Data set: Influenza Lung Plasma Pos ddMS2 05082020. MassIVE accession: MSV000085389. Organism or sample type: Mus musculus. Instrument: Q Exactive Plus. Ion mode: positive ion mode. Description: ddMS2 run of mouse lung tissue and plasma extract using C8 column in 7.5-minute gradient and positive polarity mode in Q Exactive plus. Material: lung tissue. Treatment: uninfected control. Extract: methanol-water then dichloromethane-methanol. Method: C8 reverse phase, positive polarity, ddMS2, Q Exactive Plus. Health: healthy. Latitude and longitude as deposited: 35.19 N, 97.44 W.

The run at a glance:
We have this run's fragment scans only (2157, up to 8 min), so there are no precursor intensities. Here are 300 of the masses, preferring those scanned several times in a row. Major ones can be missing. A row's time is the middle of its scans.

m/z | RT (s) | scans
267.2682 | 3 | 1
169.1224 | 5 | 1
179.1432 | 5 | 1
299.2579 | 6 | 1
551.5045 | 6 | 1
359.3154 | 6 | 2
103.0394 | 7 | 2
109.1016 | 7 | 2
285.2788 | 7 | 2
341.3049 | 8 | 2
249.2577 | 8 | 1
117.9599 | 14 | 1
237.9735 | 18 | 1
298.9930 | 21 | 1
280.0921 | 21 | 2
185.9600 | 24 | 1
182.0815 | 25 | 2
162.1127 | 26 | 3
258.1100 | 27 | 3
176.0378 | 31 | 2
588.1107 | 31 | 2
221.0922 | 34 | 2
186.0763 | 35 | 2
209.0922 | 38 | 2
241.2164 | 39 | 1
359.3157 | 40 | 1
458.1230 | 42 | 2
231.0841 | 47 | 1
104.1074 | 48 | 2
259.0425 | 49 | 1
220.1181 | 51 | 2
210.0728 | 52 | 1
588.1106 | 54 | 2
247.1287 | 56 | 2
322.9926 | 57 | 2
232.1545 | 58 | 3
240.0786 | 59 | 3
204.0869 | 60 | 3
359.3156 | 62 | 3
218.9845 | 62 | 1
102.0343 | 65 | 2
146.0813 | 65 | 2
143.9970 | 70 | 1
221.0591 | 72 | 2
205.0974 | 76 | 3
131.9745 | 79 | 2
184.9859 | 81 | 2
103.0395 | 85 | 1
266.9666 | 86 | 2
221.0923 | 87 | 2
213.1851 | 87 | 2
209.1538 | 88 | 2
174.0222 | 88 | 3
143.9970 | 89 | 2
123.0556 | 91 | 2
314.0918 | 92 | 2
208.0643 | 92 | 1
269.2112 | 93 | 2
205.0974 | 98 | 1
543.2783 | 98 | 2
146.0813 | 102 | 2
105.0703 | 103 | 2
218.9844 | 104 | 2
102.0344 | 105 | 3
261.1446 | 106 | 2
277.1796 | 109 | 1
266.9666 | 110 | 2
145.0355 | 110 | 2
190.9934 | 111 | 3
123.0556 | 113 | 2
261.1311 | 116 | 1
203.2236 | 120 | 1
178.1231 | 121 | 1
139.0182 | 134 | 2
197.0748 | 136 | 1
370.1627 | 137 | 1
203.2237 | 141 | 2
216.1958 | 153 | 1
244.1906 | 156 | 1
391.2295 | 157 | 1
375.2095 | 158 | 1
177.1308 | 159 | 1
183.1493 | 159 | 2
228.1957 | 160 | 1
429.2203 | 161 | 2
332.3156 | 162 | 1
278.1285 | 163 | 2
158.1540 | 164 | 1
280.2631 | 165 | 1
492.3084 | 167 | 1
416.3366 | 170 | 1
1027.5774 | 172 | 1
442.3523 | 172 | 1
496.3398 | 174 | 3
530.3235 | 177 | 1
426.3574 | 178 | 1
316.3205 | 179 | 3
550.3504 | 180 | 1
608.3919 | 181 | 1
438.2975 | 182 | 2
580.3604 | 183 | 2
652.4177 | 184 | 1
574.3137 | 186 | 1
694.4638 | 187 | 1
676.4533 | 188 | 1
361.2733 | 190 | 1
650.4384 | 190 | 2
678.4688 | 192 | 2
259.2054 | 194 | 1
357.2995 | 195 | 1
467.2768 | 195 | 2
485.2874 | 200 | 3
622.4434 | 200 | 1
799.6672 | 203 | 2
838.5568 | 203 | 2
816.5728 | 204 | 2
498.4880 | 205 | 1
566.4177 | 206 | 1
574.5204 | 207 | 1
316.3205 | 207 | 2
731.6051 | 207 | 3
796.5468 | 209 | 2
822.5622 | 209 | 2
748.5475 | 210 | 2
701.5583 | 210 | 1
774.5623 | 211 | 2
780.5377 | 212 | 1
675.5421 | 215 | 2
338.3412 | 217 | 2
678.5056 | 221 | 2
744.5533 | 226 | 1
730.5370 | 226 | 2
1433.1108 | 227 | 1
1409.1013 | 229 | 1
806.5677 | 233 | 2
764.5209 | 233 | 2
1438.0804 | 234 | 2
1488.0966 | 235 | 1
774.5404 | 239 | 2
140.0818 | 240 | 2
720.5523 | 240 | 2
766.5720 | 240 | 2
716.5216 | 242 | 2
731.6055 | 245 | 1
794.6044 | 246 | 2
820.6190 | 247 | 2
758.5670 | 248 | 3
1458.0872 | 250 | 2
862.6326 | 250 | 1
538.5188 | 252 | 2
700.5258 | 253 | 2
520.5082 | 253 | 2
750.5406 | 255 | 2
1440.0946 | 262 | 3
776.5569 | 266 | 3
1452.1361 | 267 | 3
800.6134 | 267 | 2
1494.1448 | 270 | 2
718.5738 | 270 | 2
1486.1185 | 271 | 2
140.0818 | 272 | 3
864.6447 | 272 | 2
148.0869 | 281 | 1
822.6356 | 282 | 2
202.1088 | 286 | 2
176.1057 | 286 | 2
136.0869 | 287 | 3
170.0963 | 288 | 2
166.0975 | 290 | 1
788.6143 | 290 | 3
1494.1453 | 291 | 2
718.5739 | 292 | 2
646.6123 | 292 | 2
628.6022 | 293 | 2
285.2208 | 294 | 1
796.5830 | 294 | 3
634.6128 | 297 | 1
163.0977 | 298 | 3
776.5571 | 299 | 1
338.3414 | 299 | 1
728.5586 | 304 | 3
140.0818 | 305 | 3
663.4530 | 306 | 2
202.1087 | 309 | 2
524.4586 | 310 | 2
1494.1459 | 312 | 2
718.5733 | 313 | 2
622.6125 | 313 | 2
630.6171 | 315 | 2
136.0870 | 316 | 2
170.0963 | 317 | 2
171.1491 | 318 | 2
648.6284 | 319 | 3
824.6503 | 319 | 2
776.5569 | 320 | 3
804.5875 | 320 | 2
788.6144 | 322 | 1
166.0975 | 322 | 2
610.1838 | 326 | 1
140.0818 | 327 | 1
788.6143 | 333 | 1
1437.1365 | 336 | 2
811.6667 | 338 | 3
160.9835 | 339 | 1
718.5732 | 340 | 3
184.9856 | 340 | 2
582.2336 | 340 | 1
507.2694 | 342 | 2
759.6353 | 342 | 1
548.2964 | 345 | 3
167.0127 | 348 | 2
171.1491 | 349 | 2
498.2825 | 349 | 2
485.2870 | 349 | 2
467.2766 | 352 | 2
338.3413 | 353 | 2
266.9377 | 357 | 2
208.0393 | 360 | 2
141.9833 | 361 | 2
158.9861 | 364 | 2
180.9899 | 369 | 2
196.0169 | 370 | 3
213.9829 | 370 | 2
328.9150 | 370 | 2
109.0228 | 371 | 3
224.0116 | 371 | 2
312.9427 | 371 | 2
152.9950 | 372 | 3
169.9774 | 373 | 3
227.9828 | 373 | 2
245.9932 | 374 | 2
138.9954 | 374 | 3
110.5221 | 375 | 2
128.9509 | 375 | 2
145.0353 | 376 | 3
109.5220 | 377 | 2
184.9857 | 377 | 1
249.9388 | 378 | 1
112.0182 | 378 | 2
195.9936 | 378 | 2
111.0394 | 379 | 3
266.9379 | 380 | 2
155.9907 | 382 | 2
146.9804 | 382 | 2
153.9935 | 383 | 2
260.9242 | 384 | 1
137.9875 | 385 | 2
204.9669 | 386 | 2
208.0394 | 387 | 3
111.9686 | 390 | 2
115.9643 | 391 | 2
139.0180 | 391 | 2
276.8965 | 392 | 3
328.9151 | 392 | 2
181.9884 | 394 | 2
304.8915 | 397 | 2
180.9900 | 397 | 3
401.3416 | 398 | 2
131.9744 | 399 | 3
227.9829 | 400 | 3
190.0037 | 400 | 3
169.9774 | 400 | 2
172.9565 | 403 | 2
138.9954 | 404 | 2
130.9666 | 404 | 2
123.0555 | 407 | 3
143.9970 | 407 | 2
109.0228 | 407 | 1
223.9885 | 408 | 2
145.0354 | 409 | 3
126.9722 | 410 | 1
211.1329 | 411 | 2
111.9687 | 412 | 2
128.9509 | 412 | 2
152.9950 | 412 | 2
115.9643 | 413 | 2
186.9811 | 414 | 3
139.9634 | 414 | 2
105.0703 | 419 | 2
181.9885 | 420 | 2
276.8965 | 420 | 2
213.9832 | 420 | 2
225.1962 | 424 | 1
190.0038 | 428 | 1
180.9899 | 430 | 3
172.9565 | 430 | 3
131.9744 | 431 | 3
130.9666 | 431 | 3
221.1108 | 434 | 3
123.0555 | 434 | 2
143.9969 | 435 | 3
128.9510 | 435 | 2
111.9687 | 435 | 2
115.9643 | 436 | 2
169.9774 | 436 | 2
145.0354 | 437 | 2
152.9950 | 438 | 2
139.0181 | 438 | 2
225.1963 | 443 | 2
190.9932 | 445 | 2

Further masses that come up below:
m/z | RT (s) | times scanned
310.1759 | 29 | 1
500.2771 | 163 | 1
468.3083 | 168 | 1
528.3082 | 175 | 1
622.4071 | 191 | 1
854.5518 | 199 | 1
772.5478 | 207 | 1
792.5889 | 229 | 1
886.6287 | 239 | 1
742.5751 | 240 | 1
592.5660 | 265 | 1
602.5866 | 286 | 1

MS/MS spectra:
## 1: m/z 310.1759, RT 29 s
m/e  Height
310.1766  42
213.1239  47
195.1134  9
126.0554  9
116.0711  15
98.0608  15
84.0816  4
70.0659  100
Likely Pro-Pro-Pro, O=C(O)C1CCCN1C(=O)C1CCCN1C(=O)C1CCCN1 or a close isomer (C15H23N3O4, [M+H]+). Estimated probability 0.79.
Annotated peaks: 70.0659 = C4H8N+; 98.0608 = C5H8NO+; 116.0711 = C5H10NO2+; 126.0554 = C6H8NO2+; 195.1134 = C10H15N2O2+; 213.1239 = C10H17N2O3+ (loss of C5H7NO); 310.1766 = C15H24N3O4+ precursor

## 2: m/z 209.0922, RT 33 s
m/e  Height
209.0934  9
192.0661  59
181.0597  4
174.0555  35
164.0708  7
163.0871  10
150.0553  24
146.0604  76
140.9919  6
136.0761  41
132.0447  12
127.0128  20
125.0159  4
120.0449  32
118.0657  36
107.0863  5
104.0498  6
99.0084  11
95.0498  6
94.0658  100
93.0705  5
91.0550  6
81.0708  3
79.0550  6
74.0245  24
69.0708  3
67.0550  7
Kynurenine, C10H12N2O3, [M+H]+, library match (level 2). SMILES Nc1ccccc1C(=O)CC(N)C(=O)O.
Annotated peaks: 74.0245 = C2H4NO2+; 94.0658 = C6H8N+ (piece *c1ccccc1N); 99.0084 = C4H3O3+; 104.0498 = C7H6N+; 118.0657 = C8H8N+ (loss of C2H5NO3); 120.0449 = C7H6NO+ (piece *C(=O)c1ccccc1N); 132.0447 = C8H6NO+ (loss of C2H7NO2); 136.0761 = C8H10NO+ (piece *CC(=O)c1ccccc1N); 146.0604 = C9H8NO+ (loss of CH5NO2); 150.0553 = C8H8NO2+ (loss of C2H5NO); 163.0871 = C9H11N2O+ (loss of CH2O2); 164.0708 = C9H10NO2+ (loss of CH3NO); 174.0555 = C10H8NO2+ (loss of H2O + NH3); 192.0661 = C10H10NO3+ (loss of NH3); 209.0934 = C10H13N2O3+ precursor

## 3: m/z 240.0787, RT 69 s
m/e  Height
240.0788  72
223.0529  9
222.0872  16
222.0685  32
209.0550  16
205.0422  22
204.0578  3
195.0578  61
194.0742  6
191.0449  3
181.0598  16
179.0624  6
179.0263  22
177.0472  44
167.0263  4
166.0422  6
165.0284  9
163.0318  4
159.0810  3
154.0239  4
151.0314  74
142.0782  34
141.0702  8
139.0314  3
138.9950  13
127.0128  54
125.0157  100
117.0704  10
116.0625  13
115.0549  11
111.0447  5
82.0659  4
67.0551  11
Likely Hydroxynorketamine, NC1(c2ccccc2Cl)CCCC(O)C1=O (C12H14ClNO2, [M+H]+). Estimated probability 0.71. Class: Benzene and substituted derivatives.
Annotated peaks: 67.0551 = C5H7+; 111.0447 = C6H7O2+; 115.0549 = C9H7+; 116.0625 = C9H8+•; 117.0704 = C9H9+; 125.0157 = C7H6Cl+ chlorobenzyl; 138.9950 = C7H4ClO+; 141.0702 = C11H9+; 142.0782 = C11H10+•; 151.0314 = C9H8Cl+ (loss of C3H7NO2); 163.0318 = C10H8Cl+ (loss of C2H7NO2); 166.0422 = C9H9ClN+ (loss of C3H6O2); 177.0472 = C11H10Cl+ (loss of CH5NO2); 179.0263 = C10H8ClO+ (loss of C2H7NO); 179.0624 = C11H12Cl+ (loss of CH3NO2); 194.0742 = C11H13ClN+ (loss of CH2O2); 195.0578 = C11H12ClO+ (loss of CH3NO); 205.0422 = C12H10ClO+ (loss of H2O + NH3); 222.0685 = C12H13ClNO+ (loss of H2O); 223.0529 = C12H12ClO2+ (loss of NH3); 240.0788 = C12H15ClNO2+ precursor
Structure candidates for C12H14ClNO2 [M+H]+, most likely first: Hydroxynorketamine, NC1(c2ccccc2Cl)CCCC(O)C1=O 71%; 2-amino-2-(2-chlorophenyl)-5-hydroxycyclohexan-1-one, NC1(c2ccccc2Cl)CCC(O)CC1=O 5%; not listed 24%

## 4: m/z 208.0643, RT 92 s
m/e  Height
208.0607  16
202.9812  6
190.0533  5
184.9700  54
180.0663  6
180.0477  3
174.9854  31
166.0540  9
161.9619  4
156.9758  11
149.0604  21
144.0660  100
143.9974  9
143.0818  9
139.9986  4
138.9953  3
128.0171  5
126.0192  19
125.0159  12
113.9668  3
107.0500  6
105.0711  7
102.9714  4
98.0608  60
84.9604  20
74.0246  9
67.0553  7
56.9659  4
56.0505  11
Tentatively N-Acetylmethionine sulfoxide, CC(=O)NC(CCS(C)=O)C(=O)O (C7H13NO4S, [M+H]+). Estimated probability 0.66.
Annotated peaks: 56.0505 = C3H6N+; 67.0553 = C5H7+; 74.0246 = C2H4NO2+; 98.0608 = C5H8NO+; 107.0500 = C7H7O+; 126.0192 = C5H4NO3+; 128.0171 = C5H6NOS+; 144.0660 = C6H10NO3+ (loss of CH4OS); 166.0540 = C5H12NO3S+ (loss of C2H2O)
Structure candidates for C7H13NO4S [M+H]+, most likely first: N-Acetylmethionine sulfoxide, CC(=O)NC(CCS(C)=O)C(=O)O 66%; not listed 34%

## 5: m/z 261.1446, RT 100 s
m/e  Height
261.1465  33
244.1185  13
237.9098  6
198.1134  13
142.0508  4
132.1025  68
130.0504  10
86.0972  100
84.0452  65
Neutral formula C11H20N2O5 ([M+H]+); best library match gamma-Glutamylleucine, SMILES C(=O)(O)C(N)CCC(=O)NC(CC(C)C)C(=O)O. No standard was run, so an isomer is possible.
Annotated peaks: 84.0452 = C4H6NO+; 86.0972 = C5H12N+; 130.0504 = C5H8NO3+; 132.1025 = C6H14NO2+; 142.0508 = C6H8NO3+; 198.1134 = C10H16NO3+ (loss of CH5NO2); 244.1185 = C11H18NO5+ (loss of NH3); 261.1465 = C11H21N2O5+ precursor

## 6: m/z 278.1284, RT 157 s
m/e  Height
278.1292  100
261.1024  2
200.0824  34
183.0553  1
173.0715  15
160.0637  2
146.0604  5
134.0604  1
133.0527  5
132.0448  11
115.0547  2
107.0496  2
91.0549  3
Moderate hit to Coelenteramine, Nc1ncc(-c2ccc(O)cc2)nc1Cc1ccccc1; C17H15N3O as [M+H]+. The formula is firmer than the structure.
Annotated peaks: 132.0448 = C8H6NO+; 146.0604 = C9H8NO+; 173.0715 = C10H9N2O+; 200.0824 = C11H10N3O+ (loss of C6H6); 261.1024 = C17H13N2O+ (loss of NH3); 278.1292 = C17H16N3O+ precursor

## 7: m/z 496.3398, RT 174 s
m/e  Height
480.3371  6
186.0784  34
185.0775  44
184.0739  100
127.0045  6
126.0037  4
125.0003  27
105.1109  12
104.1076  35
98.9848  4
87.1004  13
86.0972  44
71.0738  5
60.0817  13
LPC 16:0, C24H50NO7P, [M+H]+; lysophosphatidylcholine by its class-specific fragments.
Annotated peaks: 60.0817 = C3H10N+; 86.0972 = C5H12N+; 98.9848 = H4O4P+; 104.1076 = C5H14NO+; 125.0003 = C2H6O4P+; 184.0739 = C5H15NO4P+

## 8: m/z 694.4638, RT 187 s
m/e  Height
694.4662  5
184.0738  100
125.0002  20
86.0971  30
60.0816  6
Lipid PC 27:1;O2 (C35H69NO10P, [M]+); chains and positions are not fixed. Estimated probability 0.94.
Annotated peaks: 60.0816 = C3H10N+; 86.0971 = C5H12N+; 125.0002 = C2H6O4P+; 184.0738 = C5H15NO4P+; 694.4662 = C35H69NO10P+ precursor

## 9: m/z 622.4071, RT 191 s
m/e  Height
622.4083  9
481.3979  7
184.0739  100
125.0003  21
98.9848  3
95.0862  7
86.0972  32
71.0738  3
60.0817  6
Likely the lipid PC 23:1;O (C31H60NO9P, [M+H]+). Estimated probability 0.80.
Annotated peaks: 60.0817 = C3H10N+; 86.0972 = C5H12N+; 95.0862 = C7H11+; 125.0003 = C2H6O4P+; 184.0739 = C5H15NO4P+; 622.4083 = C31H61NO9P+ precursor

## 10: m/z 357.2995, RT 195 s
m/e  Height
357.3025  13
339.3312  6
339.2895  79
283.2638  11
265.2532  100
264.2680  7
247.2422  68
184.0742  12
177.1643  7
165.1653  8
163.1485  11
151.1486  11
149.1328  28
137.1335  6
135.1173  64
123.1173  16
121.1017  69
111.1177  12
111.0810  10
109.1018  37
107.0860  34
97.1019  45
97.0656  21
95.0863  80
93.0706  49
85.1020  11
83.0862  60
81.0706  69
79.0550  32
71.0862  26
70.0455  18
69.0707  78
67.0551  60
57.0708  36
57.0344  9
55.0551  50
Lipid MG 18:1 (C21H40O4, [M+H]+); chains and positions are not fixed. Estimated probability 0.96.
Annotated peaks: 55.0551 = C4H7+; 57.0344 = C3H5O+; 57.0708 = C4H9+; 67.0551 = C5H7+; 69.0707 = C5H9+; 71.0862 = C5H11+; 79.0550 = C6H7+; 81.0706 = C6H9+; 83.0862 = C6H11+; 85.1020 = C6H13+; 93.0706 = C7H9+; 95.0863 = C7H11+; 97.0656 = C6H9O+; 97.1019 = C7H13+; 107.0860 = C8H11+; 109.1018 = C8H13+; 111.0810 = C7H11O+; 111.1177 = C8H15+; 121.1017 = C9H13+; 123.1173 = C9H15+; 135.1173 = C10H15+; 137.1335 = C10H17+; 149.1328 = C11H17+; 151.1486 = C11H19+; 163.1485 = C12H19+; 165.1653 = C12H21+; 177.1643 = C13H21+; 247.2422 = C18H31+; 265.2532 = C18H33O+ (loss of C3H8O3); 283.2638 = C18H35O2+ (loss of C3H6O2); 357.3025 = C21H41O4+ precursor

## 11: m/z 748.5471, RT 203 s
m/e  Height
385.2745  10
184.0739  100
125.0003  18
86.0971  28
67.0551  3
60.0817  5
Likely the lipid PC 32:1;O (C40H78NO9P, [M+H]+). Estimated probability 0.80.
Annotated peaks: 60.0817 = C3H10N+; 86.0971 = C5H12N+; 125.0003 = C2H6O4P+; 184.0739 = C5H15NO4P+

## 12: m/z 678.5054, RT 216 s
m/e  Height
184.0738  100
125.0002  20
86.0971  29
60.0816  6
phosphatidylcholine; PC 28:0; C36H72NO8P; [M+H]+.
Annotated peaks: 60.0816 = C3H10N+; 86.0971 = C5H12N+; 125.0002 = C2H6O4P+; 184.0738 = C5H15NO4P+

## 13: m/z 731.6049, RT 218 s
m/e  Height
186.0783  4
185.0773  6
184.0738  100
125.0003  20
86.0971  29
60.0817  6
SM 36:1;O2, C41H83N2O6P, [M+H]+; sphingomyelin by its class-specific fragments. Only the total of carbons and double bonds is known.
Annotated peaks: 60.0817 = C3H10N+; 86.0971 = C5H12N+; 125.0003 = C2H6O4P+; 184.0738 = C5H15NO4P+

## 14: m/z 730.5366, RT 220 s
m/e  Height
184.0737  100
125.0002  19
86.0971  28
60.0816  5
Level 3: PC 32:2 | C40H76NO8P | [M+H]+.
Annotated peaks: 60.0816 = C3H10N+; 86.0971 = C5H12N+; 125.0002 = C2H6O4P+; 184.0737 = C5H15NO4P+

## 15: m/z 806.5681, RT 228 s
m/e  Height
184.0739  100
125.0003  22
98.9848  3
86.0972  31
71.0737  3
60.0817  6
[M+H]+ of PC 38:6, C46H80NO8P (rule-based lipid annotation).
Annotated peaks: 60.0817 = C3H10N+; 86.0972 = C5H12N+; 125.0003 = C2H6O4P+; 184.0739 = C5H15NO4P+

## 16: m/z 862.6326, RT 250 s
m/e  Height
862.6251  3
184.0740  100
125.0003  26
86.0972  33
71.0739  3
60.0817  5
phosphatidylcholine; PC 42:6; C50H88NO8P; [M+H]+. Sum composition; the individual chains are not resolved.
Annotated peaks: 60.0817 = C3H10N+; 86.0972 = C5H12N+; 125.0003 = C2H6O4P+; 184.0740 = C5H15NO4P+

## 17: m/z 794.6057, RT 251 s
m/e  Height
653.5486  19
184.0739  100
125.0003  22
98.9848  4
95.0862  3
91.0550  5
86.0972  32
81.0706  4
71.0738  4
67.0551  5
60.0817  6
Level 3: PC O-38:5 | C46H84NO7P | [M+H]+. Sum composition; the individual chains are not resolved.
Annotated peaks: 60.0817 = C3H10N+; 67.0551 = C5H7+; 86.0972 = C5H12N+; 91.0550 = C7H7+; 98.9848 = H4O4P+; 125.0003 = C2H6O4P+; 184.0739 = C5H15NO4P+

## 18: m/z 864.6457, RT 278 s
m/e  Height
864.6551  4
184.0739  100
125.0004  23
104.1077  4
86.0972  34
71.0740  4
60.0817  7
PC 42:5, C50H90NO8P, [M+H]+; phosphatidylcholine by its class-specific fragments.
Annotated peaks: 60.0817 = C3H10N+; 86.0972 = C5H12N+; 125.0004 = C2H6O4P+; 184.0739 = C5H15NO4P+; 864.6551 = C50H91NO8P+ precursor

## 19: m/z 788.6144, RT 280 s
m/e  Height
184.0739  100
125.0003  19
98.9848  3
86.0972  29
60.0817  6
Fragments are those of a phosphatidylcholine. Mass fits PC 36:1, C44H86NO8P, as [M+H]+.
Annotated peaks: 60.0817 = C3H10N+; 86.0972 = C5H12N+; 125.0003 = C2H6O4P+; 184.0739 = C5H15NO4P+

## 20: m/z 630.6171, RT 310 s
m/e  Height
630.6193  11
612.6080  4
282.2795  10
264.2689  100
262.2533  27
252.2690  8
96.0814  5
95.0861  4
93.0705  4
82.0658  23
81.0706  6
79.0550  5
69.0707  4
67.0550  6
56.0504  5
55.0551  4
Cer 18:1;O2/24:1, C42H81NO3, [M+H-H2O]+; ceramide by its class-specific fragments. Double-bond positions are not determined.
Annotated peaks: 56.0504 = C3H6N+; 67.0550 = C5H7+; 79.0550 = C6H7+; 81.0706 = C6H9+; 82.0658 = C5H8N+; 95.0861 = C7H11+; 96.0814 = C6H10N+; 252.2690 = C17H34N+; 262.2533 = C18H32N+; 264.2689 = C18H34N+; 282.2795 = C18H36NO+; 630.6193 = C42H80NO2+ precursor

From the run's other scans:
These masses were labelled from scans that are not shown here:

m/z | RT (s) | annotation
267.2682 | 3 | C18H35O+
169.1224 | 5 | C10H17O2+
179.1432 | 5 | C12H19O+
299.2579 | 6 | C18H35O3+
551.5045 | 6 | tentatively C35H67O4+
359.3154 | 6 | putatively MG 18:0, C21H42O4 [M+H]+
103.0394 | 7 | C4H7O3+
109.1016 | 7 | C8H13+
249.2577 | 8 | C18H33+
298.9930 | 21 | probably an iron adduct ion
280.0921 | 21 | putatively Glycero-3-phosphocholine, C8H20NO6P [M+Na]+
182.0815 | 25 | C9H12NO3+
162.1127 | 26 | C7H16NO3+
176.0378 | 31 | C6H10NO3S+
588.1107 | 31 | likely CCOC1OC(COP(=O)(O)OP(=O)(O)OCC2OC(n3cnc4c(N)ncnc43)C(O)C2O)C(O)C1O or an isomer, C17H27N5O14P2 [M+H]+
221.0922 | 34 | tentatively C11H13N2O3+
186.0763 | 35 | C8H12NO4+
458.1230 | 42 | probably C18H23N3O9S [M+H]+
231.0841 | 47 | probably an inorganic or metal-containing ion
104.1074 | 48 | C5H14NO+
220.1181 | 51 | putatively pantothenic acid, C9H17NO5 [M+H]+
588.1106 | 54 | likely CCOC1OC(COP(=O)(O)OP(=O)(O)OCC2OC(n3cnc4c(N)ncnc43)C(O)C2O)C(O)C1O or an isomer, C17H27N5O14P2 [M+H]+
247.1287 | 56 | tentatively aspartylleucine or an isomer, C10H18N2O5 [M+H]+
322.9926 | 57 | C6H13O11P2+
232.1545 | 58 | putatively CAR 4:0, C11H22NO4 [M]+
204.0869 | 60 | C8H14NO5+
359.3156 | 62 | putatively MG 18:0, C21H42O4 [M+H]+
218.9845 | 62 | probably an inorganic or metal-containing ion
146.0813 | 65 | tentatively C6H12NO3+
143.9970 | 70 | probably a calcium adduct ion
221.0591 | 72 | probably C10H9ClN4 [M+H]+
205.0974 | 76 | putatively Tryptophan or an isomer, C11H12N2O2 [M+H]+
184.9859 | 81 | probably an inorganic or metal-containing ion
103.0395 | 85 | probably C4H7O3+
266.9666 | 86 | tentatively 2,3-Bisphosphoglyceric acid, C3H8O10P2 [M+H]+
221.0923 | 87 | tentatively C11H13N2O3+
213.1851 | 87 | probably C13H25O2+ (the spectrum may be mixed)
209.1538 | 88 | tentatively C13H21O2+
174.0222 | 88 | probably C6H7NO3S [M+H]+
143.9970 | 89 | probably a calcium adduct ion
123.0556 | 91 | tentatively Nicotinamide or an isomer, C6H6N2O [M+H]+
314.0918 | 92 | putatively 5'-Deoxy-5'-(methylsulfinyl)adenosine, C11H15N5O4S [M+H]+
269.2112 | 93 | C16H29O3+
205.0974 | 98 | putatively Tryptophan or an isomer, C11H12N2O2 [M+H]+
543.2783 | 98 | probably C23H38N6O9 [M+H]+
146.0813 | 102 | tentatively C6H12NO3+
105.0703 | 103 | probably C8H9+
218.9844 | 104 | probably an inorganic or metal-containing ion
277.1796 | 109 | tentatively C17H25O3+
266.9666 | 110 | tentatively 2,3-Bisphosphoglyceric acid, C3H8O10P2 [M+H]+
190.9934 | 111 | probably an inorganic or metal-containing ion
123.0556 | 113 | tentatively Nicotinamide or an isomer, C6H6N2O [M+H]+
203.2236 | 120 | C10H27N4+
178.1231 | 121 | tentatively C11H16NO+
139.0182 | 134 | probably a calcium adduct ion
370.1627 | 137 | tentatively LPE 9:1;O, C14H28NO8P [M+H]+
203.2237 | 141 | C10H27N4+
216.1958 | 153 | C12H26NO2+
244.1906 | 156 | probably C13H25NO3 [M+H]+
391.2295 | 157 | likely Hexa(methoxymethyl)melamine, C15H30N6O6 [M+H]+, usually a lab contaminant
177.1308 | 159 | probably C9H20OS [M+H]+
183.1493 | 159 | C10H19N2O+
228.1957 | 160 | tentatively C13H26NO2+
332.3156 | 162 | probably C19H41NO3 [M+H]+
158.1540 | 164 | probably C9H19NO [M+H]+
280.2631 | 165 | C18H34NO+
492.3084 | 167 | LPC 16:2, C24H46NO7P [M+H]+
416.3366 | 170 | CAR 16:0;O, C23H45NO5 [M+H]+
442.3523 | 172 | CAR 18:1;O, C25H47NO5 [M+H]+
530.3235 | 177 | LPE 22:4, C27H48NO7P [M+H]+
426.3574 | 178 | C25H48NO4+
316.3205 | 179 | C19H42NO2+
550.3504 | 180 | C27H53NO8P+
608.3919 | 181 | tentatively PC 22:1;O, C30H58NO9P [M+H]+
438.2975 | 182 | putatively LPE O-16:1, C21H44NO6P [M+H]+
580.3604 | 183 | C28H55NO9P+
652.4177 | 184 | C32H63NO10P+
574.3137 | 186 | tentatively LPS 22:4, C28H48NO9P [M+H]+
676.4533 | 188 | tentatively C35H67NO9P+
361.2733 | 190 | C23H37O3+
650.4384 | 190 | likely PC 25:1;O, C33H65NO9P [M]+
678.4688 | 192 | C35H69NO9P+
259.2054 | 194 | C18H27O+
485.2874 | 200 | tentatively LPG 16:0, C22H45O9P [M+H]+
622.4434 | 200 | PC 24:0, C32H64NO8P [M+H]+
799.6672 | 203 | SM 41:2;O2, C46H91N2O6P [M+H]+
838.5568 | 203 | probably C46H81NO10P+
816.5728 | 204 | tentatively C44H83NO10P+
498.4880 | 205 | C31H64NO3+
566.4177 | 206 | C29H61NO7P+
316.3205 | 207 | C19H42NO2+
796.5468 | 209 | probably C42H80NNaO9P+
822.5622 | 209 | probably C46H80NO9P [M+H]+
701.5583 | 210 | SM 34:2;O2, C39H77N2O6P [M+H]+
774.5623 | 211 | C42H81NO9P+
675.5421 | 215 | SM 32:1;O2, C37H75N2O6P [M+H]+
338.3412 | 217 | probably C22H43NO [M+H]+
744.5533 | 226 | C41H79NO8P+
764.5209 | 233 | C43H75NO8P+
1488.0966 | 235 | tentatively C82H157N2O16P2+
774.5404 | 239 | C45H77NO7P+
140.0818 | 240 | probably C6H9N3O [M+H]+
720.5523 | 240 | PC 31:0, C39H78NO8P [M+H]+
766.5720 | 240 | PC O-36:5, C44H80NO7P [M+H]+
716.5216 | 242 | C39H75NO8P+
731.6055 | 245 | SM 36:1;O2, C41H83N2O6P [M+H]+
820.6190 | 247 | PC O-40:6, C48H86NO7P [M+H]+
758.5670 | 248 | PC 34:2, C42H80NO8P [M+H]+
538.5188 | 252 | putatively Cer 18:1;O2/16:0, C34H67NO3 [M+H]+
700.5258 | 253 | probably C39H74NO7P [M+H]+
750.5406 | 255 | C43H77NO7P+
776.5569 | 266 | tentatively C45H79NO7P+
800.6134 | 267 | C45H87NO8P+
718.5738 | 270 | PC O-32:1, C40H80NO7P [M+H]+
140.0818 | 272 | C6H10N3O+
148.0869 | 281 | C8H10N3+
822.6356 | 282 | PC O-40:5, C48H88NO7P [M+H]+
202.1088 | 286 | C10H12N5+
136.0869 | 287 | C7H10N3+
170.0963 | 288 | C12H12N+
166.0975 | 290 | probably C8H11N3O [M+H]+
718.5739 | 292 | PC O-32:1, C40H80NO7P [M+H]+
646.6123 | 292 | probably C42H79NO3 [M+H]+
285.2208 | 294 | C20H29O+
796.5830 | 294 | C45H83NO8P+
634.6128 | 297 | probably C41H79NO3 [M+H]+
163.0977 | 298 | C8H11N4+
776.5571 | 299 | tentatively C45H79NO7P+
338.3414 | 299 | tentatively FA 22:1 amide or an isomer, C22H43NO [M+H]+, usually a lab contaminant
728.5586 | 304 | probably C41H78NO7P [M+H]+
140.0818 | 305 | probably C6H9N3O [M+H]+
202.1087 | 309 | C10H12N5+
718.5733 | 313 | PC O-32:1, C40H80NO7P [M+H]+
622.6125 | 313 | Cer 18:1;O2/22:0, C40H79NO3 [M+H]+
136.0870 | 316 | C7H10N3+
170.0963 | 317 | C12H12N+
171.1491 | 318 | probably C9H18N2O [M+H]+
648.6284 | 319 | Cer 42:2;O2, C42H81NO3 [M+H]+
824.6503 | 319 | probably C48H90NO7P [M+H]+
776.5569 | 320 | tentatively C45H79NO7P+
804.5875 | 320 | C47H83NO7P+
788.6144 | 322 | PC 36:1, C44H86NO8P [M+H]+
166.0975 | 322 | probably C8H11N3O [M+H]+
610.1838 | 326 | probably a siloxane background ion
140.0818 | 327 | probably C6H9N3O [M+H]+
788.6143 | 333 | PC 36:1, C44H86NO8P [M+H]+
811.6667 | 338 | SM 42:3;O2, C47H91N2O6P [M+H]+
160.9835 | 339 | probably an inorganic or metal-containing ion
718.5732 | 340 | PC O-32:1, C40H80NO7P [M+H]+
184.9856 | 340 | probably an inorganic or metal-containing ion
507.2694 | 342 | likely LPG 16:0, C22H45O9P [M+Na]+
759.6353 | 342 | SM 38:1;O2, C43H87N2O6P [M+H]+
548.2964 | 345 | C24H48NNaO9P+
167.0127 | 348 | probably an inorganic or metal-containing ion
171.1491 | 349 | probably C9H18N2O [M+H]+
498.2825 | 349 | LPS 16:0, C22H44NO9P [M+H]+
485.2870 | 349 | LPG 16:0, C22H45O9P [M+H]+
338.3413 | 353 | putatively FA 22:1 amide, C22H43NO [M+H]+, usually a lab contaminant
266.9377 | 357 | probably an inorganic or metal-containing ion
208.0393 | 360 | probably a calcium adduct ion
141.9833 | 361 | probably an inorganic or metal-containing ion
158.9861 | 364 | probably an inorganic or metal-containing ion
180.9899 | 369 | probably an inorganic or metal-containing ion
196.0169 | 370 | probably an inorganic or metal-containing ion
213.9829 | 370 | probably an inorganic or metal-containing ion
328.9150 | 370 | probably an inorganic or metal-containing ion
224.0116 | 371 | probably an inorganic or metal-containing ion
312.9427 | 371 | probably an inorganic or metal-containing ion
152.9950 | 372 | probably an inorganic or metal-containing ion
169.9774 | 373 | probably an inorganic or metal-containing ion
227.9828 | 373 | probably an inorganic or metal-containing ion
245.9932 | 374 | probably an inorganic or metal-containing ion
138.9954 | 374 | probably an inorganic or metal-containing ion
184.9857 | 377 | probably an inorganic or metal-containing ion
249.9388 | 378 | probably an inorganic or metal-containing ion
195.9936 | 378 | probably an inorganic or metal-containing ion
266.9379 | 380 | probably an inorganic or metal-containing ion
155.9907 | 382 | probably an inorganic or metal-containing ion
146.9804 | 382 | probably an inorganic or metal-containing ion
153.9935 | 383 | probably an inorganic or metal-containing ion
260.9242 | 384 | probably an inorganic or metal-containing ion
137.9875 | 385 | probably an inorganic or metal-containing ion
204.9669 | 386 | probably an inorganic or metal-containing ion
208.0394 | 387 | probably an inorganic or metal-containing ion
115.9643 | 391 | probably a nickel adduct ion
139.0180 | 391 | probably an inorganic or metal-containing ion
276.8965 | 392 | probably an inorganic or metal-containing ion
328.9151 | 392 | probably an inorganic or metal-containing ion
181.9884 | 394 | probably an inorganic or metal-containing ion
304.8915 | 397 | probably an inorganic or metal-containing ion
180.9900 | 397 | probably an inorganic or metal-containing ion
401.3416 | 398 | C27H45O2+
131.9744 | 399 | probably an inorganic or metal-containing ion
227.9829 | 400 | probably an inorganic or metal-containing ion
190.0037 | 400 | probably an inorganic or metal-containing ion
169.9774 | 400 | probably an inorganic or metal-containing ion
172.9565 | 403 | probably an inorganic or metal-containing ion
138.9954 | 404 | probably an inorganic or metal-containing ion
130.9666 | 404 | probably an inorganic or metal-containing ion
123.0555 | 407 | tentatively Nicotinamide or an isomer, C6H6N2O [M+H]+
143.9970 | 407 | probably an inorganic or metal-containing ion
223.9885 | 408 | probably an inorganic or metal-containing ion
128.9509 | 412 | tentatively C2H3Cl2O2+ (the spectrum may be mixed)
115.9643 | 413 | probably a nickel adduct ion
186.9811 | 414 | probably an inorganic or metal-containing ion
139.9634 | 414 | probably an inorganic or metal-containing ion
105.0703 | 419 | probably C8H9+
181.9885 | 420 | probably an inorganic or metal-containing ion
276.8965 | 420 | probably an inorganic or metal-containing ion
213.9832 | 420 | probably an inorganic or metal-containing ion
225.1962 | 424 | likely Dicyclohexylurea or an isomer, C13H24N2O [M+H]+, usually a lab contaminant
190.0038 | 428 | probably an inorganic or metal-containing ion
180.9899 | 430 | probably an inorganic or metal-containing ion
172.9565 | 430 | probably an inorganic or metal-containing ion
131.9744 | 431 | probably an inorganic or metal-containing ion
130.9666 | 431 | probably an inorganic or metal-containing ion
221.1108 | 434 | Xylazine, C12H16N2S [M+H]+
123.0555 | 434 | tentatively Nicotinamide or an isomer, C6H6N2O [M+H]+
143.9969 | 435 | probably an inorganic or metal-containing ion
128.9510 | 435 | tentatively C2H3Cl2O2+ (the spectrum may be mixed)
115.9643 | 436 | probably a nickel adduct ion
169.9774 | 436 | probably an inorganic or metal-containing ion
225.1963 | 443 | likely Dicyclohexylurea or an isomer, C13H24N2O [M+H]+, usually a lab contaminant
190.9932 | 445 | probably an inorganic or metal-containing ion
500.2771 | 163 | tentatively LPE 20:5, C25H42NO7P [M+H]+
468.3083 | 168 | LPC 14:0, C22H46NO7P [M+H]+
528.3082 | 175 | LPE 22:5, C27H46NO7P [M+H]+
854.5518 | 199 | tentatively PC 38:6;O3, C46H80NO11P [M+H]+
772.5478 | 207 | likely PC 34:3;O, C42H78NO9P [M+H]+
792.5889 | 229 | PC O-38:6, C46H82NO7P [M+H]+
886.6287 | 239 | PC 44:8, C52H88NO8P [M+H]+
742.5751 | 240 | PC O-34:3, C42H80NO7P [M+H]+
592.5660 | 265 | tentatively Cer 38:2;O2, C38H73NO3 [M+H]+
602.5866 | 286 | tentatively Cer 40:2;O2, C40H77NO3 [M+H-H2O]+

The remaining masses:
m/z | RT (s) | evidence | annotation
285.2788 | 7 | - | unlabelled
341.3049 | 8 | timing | probably [M+H-H2O]+ of the molecule that gives 359.3154 (putatively MG 18:0)
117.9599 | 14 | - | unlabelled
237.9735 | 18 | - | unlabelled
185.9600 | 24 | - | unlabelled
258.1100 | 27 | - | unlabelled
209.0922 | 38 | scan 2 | putatively Kynurenine, C10H12N2O3 [M+H]+
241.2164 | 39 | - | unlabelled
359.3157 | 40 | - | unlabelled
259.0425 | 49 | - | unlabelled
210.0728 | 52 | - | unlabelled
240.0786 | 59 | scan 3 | likely Hydroxynorketamine, C12H14ClNO2 [M+H]+
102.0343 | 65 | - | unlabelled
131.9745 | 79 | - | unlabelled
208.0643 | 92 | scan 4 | tentatively N-Acetylmethionine sulfoxide, C7H13NO4S [M+H]+
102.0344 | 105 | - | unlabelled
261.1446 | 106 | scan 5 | putatively gamma-Glutamylleucine or an isomer, C11H20N2O5 [M+H]+
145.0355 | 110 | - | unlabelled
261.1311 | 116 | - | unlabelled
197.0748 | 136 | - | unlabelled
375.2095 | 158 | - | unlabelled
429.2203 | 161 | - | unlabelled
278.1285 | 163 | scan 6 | tentatively Coelenteramine or an isomer, C17H15N3O [M+H]+
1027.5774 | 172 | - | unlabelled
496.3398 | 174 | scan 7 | LPC 16:0, C24H50NO7P [M+H]+
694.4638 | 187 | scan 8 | PC 27:1;O2, C35H69NO10P [M]+
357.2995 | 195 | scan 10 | MG 18:1, C21H40O4 [M+H]+
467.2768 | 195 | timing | probably [M+H-H2O]+ of the molecule that gives 485.2874 (tentatively LPG 16:0)
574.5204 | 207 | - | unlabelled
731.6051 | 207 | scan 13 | SM 36:1;O2, C41H83N2O6P [M+H]+
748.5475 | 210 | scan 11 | likely PC 32:1;O, C40H78NO9P [M+H]+
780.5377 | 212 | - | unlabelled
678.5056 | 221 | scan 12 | PC 28:0, C36H72NO8P [M+H]+
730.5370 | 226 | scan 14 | PC 32:2, C40H76NO8P [M+H]+
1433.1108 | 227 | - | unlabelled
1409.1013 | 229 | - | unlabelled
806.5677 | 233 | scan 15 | PC 38:6, C46H80NO8P [M+H]+
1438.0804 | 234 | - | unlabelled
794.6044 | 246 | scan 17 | PC O-38:5, C46H84NO7P [M+H]+
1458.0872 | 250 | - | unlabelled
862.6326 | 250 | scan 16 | PC 42:6, C50H88NO8P [M+H]+
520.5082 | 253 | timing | probably [M+H-H2O]+ of the molecule that gives 538.5188 (putatively Cer 18:1;O2/16:0)
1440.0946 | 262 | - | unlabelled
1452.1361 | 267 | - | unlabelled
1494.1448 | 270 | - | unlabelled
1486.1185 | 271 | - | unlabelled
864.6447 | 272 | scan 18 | PC 42:5, C50H90NO8P [M+H]+
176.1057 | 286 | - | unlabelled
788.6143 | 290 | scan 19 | PC 36:1, C44H86NO8P [M+H]+
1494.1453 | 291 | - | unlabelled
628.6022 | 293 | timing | probably [M+H-H2O]+ of the molecule that gives 646.6123 (C42H79NO3)
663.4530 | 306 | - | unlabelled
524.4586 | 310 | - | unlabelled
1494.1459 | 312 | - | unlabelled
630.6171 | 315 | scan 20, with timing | probably [M+H-H2O]+ of the molecule that gives 648.6284 (Cer 42:2;O2)
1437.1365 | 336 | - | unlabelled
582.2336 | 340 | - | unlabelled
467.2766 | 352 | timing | probably [M+H-H2O]+ of the molecule that gives 485.2870 (LPG 16:0)
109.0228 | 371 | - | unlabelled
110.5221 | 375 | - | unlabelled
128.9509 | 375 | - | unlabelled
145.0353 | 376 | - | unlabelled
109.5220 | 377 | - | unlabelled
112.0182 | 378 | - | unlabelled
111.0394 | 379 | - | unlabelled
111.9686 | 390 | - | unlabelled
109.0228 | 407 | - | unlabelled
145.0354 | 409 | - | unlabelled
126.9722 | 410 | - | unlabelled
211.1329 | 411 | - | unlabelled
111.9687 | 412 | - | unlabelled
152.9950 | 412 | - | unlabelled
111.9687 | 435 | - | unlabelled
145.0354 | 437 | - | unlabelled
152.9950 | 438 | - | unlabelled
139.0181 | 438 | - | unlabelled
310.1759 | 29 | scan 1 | likely Pro-Pro-Pro or an isomer, C15H23N3O4 [M+H]+
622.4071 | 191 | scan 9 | likely PC 23:1;O, C31H60NO9P [M+H]+

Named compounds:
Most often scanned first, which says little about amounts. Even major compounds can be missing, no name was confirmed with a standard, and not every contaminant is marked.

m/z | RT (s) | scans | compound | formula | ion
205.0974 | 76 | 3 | putatively Tryptophan or an isomer | C11H12N2O2 | [M+H]+
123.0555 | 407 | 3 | tentatively Nicotinamide or an isomer | C6H6N2O | [M+H]+
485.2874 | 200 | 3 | tentatively LPG 16:0 | C22H45O9P | [M+H]+
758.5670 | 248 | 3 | PC 34:2 | C42H80NO8P | [M+H]+
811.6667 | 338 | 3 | SM 42:3;O2 | C47H91N2O6P | [M+H]+
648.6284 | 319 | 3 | Cer 42:2;O2 | C42H81NO3 | [M+H]+
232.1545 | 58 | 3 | putatively CAR 4:0 | C11H22NO4 | [M]+
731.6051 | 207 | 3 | SM 36:1;O2 | C41H83N2O6P | [M+H]+
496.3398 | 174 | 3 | LPC 16:0 | C24H50NO7P | [M+H]+
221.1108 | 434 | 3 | Xylazine | C12H16N2S | [M+H]+
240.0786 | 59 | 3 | likely Hydroxynorketamine | C12H14ClNO2 | [M+H]+
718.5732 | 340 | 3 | PC O-32:1 | C40H80NO7P | [M+H]+
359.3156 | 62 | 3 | putatively MG 18:0 | C21H42O4 | [M+H]+
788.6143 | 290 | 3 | PC 36:1 | C44H86NO8P | [M+H]+
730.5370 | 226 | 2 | PC 32:2 | C40H76NO8P | [M+H]+
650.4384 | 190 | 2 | likely PC 25:1;O | C33H65NO9P | [M]+
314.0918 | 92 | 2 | putatively 5'-Deoxy-5'-(methylsulfinyl)adenosine | C11H15N5O4S | [M+H]+
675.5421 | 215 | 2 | SM 32:1;O2 | C37H75N2O6P | [M+H]+
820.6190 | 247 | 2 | PC O-40:6 | C48H86NO7P | [M+H]+
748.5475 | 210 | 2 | likely PC 32:1;O | C40H78NO9P | [M+H]+
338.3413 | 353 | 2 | putatively FA 22:1 amide, usually a lab contaminant | C22H43NO | [M+H]+
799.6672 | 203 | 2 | SM 41:2;O2 | C46H91N2O6P | [M+H]+
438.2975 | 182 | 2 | putatively LPE O-16:1 | C21H44NO6P | [M+H]+
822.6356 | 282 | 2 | PC O-40:5 | C48H88NO7P | [M+H]+
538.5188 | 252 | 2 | putatively Cer 18:1;O2/16:0 | C34H67NO3 | [M+H]+
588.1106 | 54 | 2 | likely CCOC1OC(COP(=O)(O)OP(=O)(O)OCC2OC(n3cnc4c(N)ncnc43)C(O)C2O)C(O)C1O or an isomer | C17H27N5O14P2 | [M+H]+
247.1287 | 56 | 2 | tentatively aspartylleucine or an isomer | C10H18N2O5 | [M+H]+
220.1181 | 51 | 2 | putatively pantothenic acid | C9H17NO5 | [M+H]+
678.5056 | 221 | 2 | PC 28:0 | C36H72NO8P | [M+H]+
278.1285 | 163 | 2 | tentatively Coelenteramine or an isomer | C17H15N3O | [M+H]+
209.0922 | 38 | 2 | putatively Kynurenine | C10H12N2O3 | [M+H]+
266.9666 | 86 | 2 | tentatively 2,3-Bisphosphoglyceric acid | C3H8O10P2 | [M+H]+
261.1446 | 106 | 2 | putatively gamma-Glutamylleucine or an isomer | C11H20N2O5 | [M+H]+
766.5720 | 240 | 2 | PC O-36:5 | C44H80NO7P | [M+H]+
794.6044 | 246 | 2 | PC O-38:5 | C46H84NO7P | [M+H]+
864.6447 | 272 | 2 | PC 42:5 | C50H90NO8P | [M+H]+
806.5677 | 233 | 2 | PC 38:6 | C46H80NO8P | [M+H]+
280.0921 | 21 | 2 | putatively Glycero-3-phosphocholine | C8H20NO6P | [M+Na]+
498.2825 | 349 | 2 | LPS 16:0 | C22H44NO9P | [M+H]+
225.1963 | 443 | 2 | likely Dicyclohexylurea or an isomer, usually a lab contaminant | C13H24N2O | [M+H]+
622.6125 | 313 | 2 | Cer 18:1;O2/22:0 | C40H79NO3 | [M+H]+
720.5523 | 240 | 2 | PC 31:0 | C39H78NO8P | [M+H]+
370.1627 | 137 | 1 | tentatively LPE 9:1;O | C14H28NO8P | [M+H]+
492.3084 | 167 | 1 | LPC 16:2 | C24H46NO7P | [M+H]+
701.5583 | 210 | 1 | SM 34:2;O2 | C39H77N2O6P | [M+H]+
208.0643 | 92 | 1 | tentatively N-Acetylmethionine sulfoxide | C7H13NO4S | [M+H]+
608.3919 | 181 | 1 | tentatively PC 22:1;O | C30H58NO9P | [M+H]+
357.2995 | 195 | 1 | MG 18:1 | C21H40O4 | [M+H]+
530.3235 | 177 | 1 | LPE 22:4 | C27H48NO7P | [M+H]+
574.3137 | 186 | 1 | tentatively LPS 22:4 | C28H48NO9P | [M+H]+
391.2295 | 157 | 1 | likely Hexa(methoxymethyl)melamine, usually a lab contaminant | C15H30N6O6 | [M+H]+
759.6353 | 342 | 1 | SM 38:1;O2 | C43H87N2O6P | [M+H]+
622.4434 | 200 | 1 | PC 24:0 | C32H64NO8P | [M+H]+
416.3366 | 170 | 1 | CAR 16:0;O | C23H45NO5 | [M+H]+
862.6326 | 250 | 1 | PC 42:6 | C50H88NO8P | [M+H]+
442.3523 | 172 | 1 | CAR 18:1;O | C25H47NO5 | [M+H]+
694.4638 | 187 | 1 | PC 27:1;O2 | C35H69NO10P | [M]+
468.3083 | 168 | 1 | LPC 14:0 | C22H46NO7P | [M+H]+
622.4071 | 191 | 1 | likely PC 23:1;O | C31H60NO9P | [M+H]+
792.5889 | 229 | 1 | PC O-38:6 | C46H82NO7P | [M+H]+
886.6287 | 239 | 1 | PC 44:8 | C52H88NO8P | [M+H]+
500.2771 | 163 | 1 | tentatively LPE 20:5 | C25H42NO7P | [M+H]+
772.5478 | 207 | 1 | likely PC 34:3;O | C42H78NO9P | [M+H]+
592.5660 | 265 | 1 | tentatively Cer 38:2;O2 | C38H73NO3 | [M+H]+
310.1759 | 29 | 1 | likely Pro-Pro-Pro or an isomer | C15H23N3O4 | [M+H]+
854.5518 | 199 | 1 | tentatively PC 38:6;O3 | C46H80NO11P | [M+H]+
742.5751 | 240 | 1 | PC O-34:3 | C42H80NO7P | [M+H]+
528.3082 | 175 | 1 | LPE 22:5 | C27H46NO7P | [M+H]+
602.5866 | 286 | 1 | tentatively Cer 40:2;O2 | C40H77NO3 | [M+H-H2O]+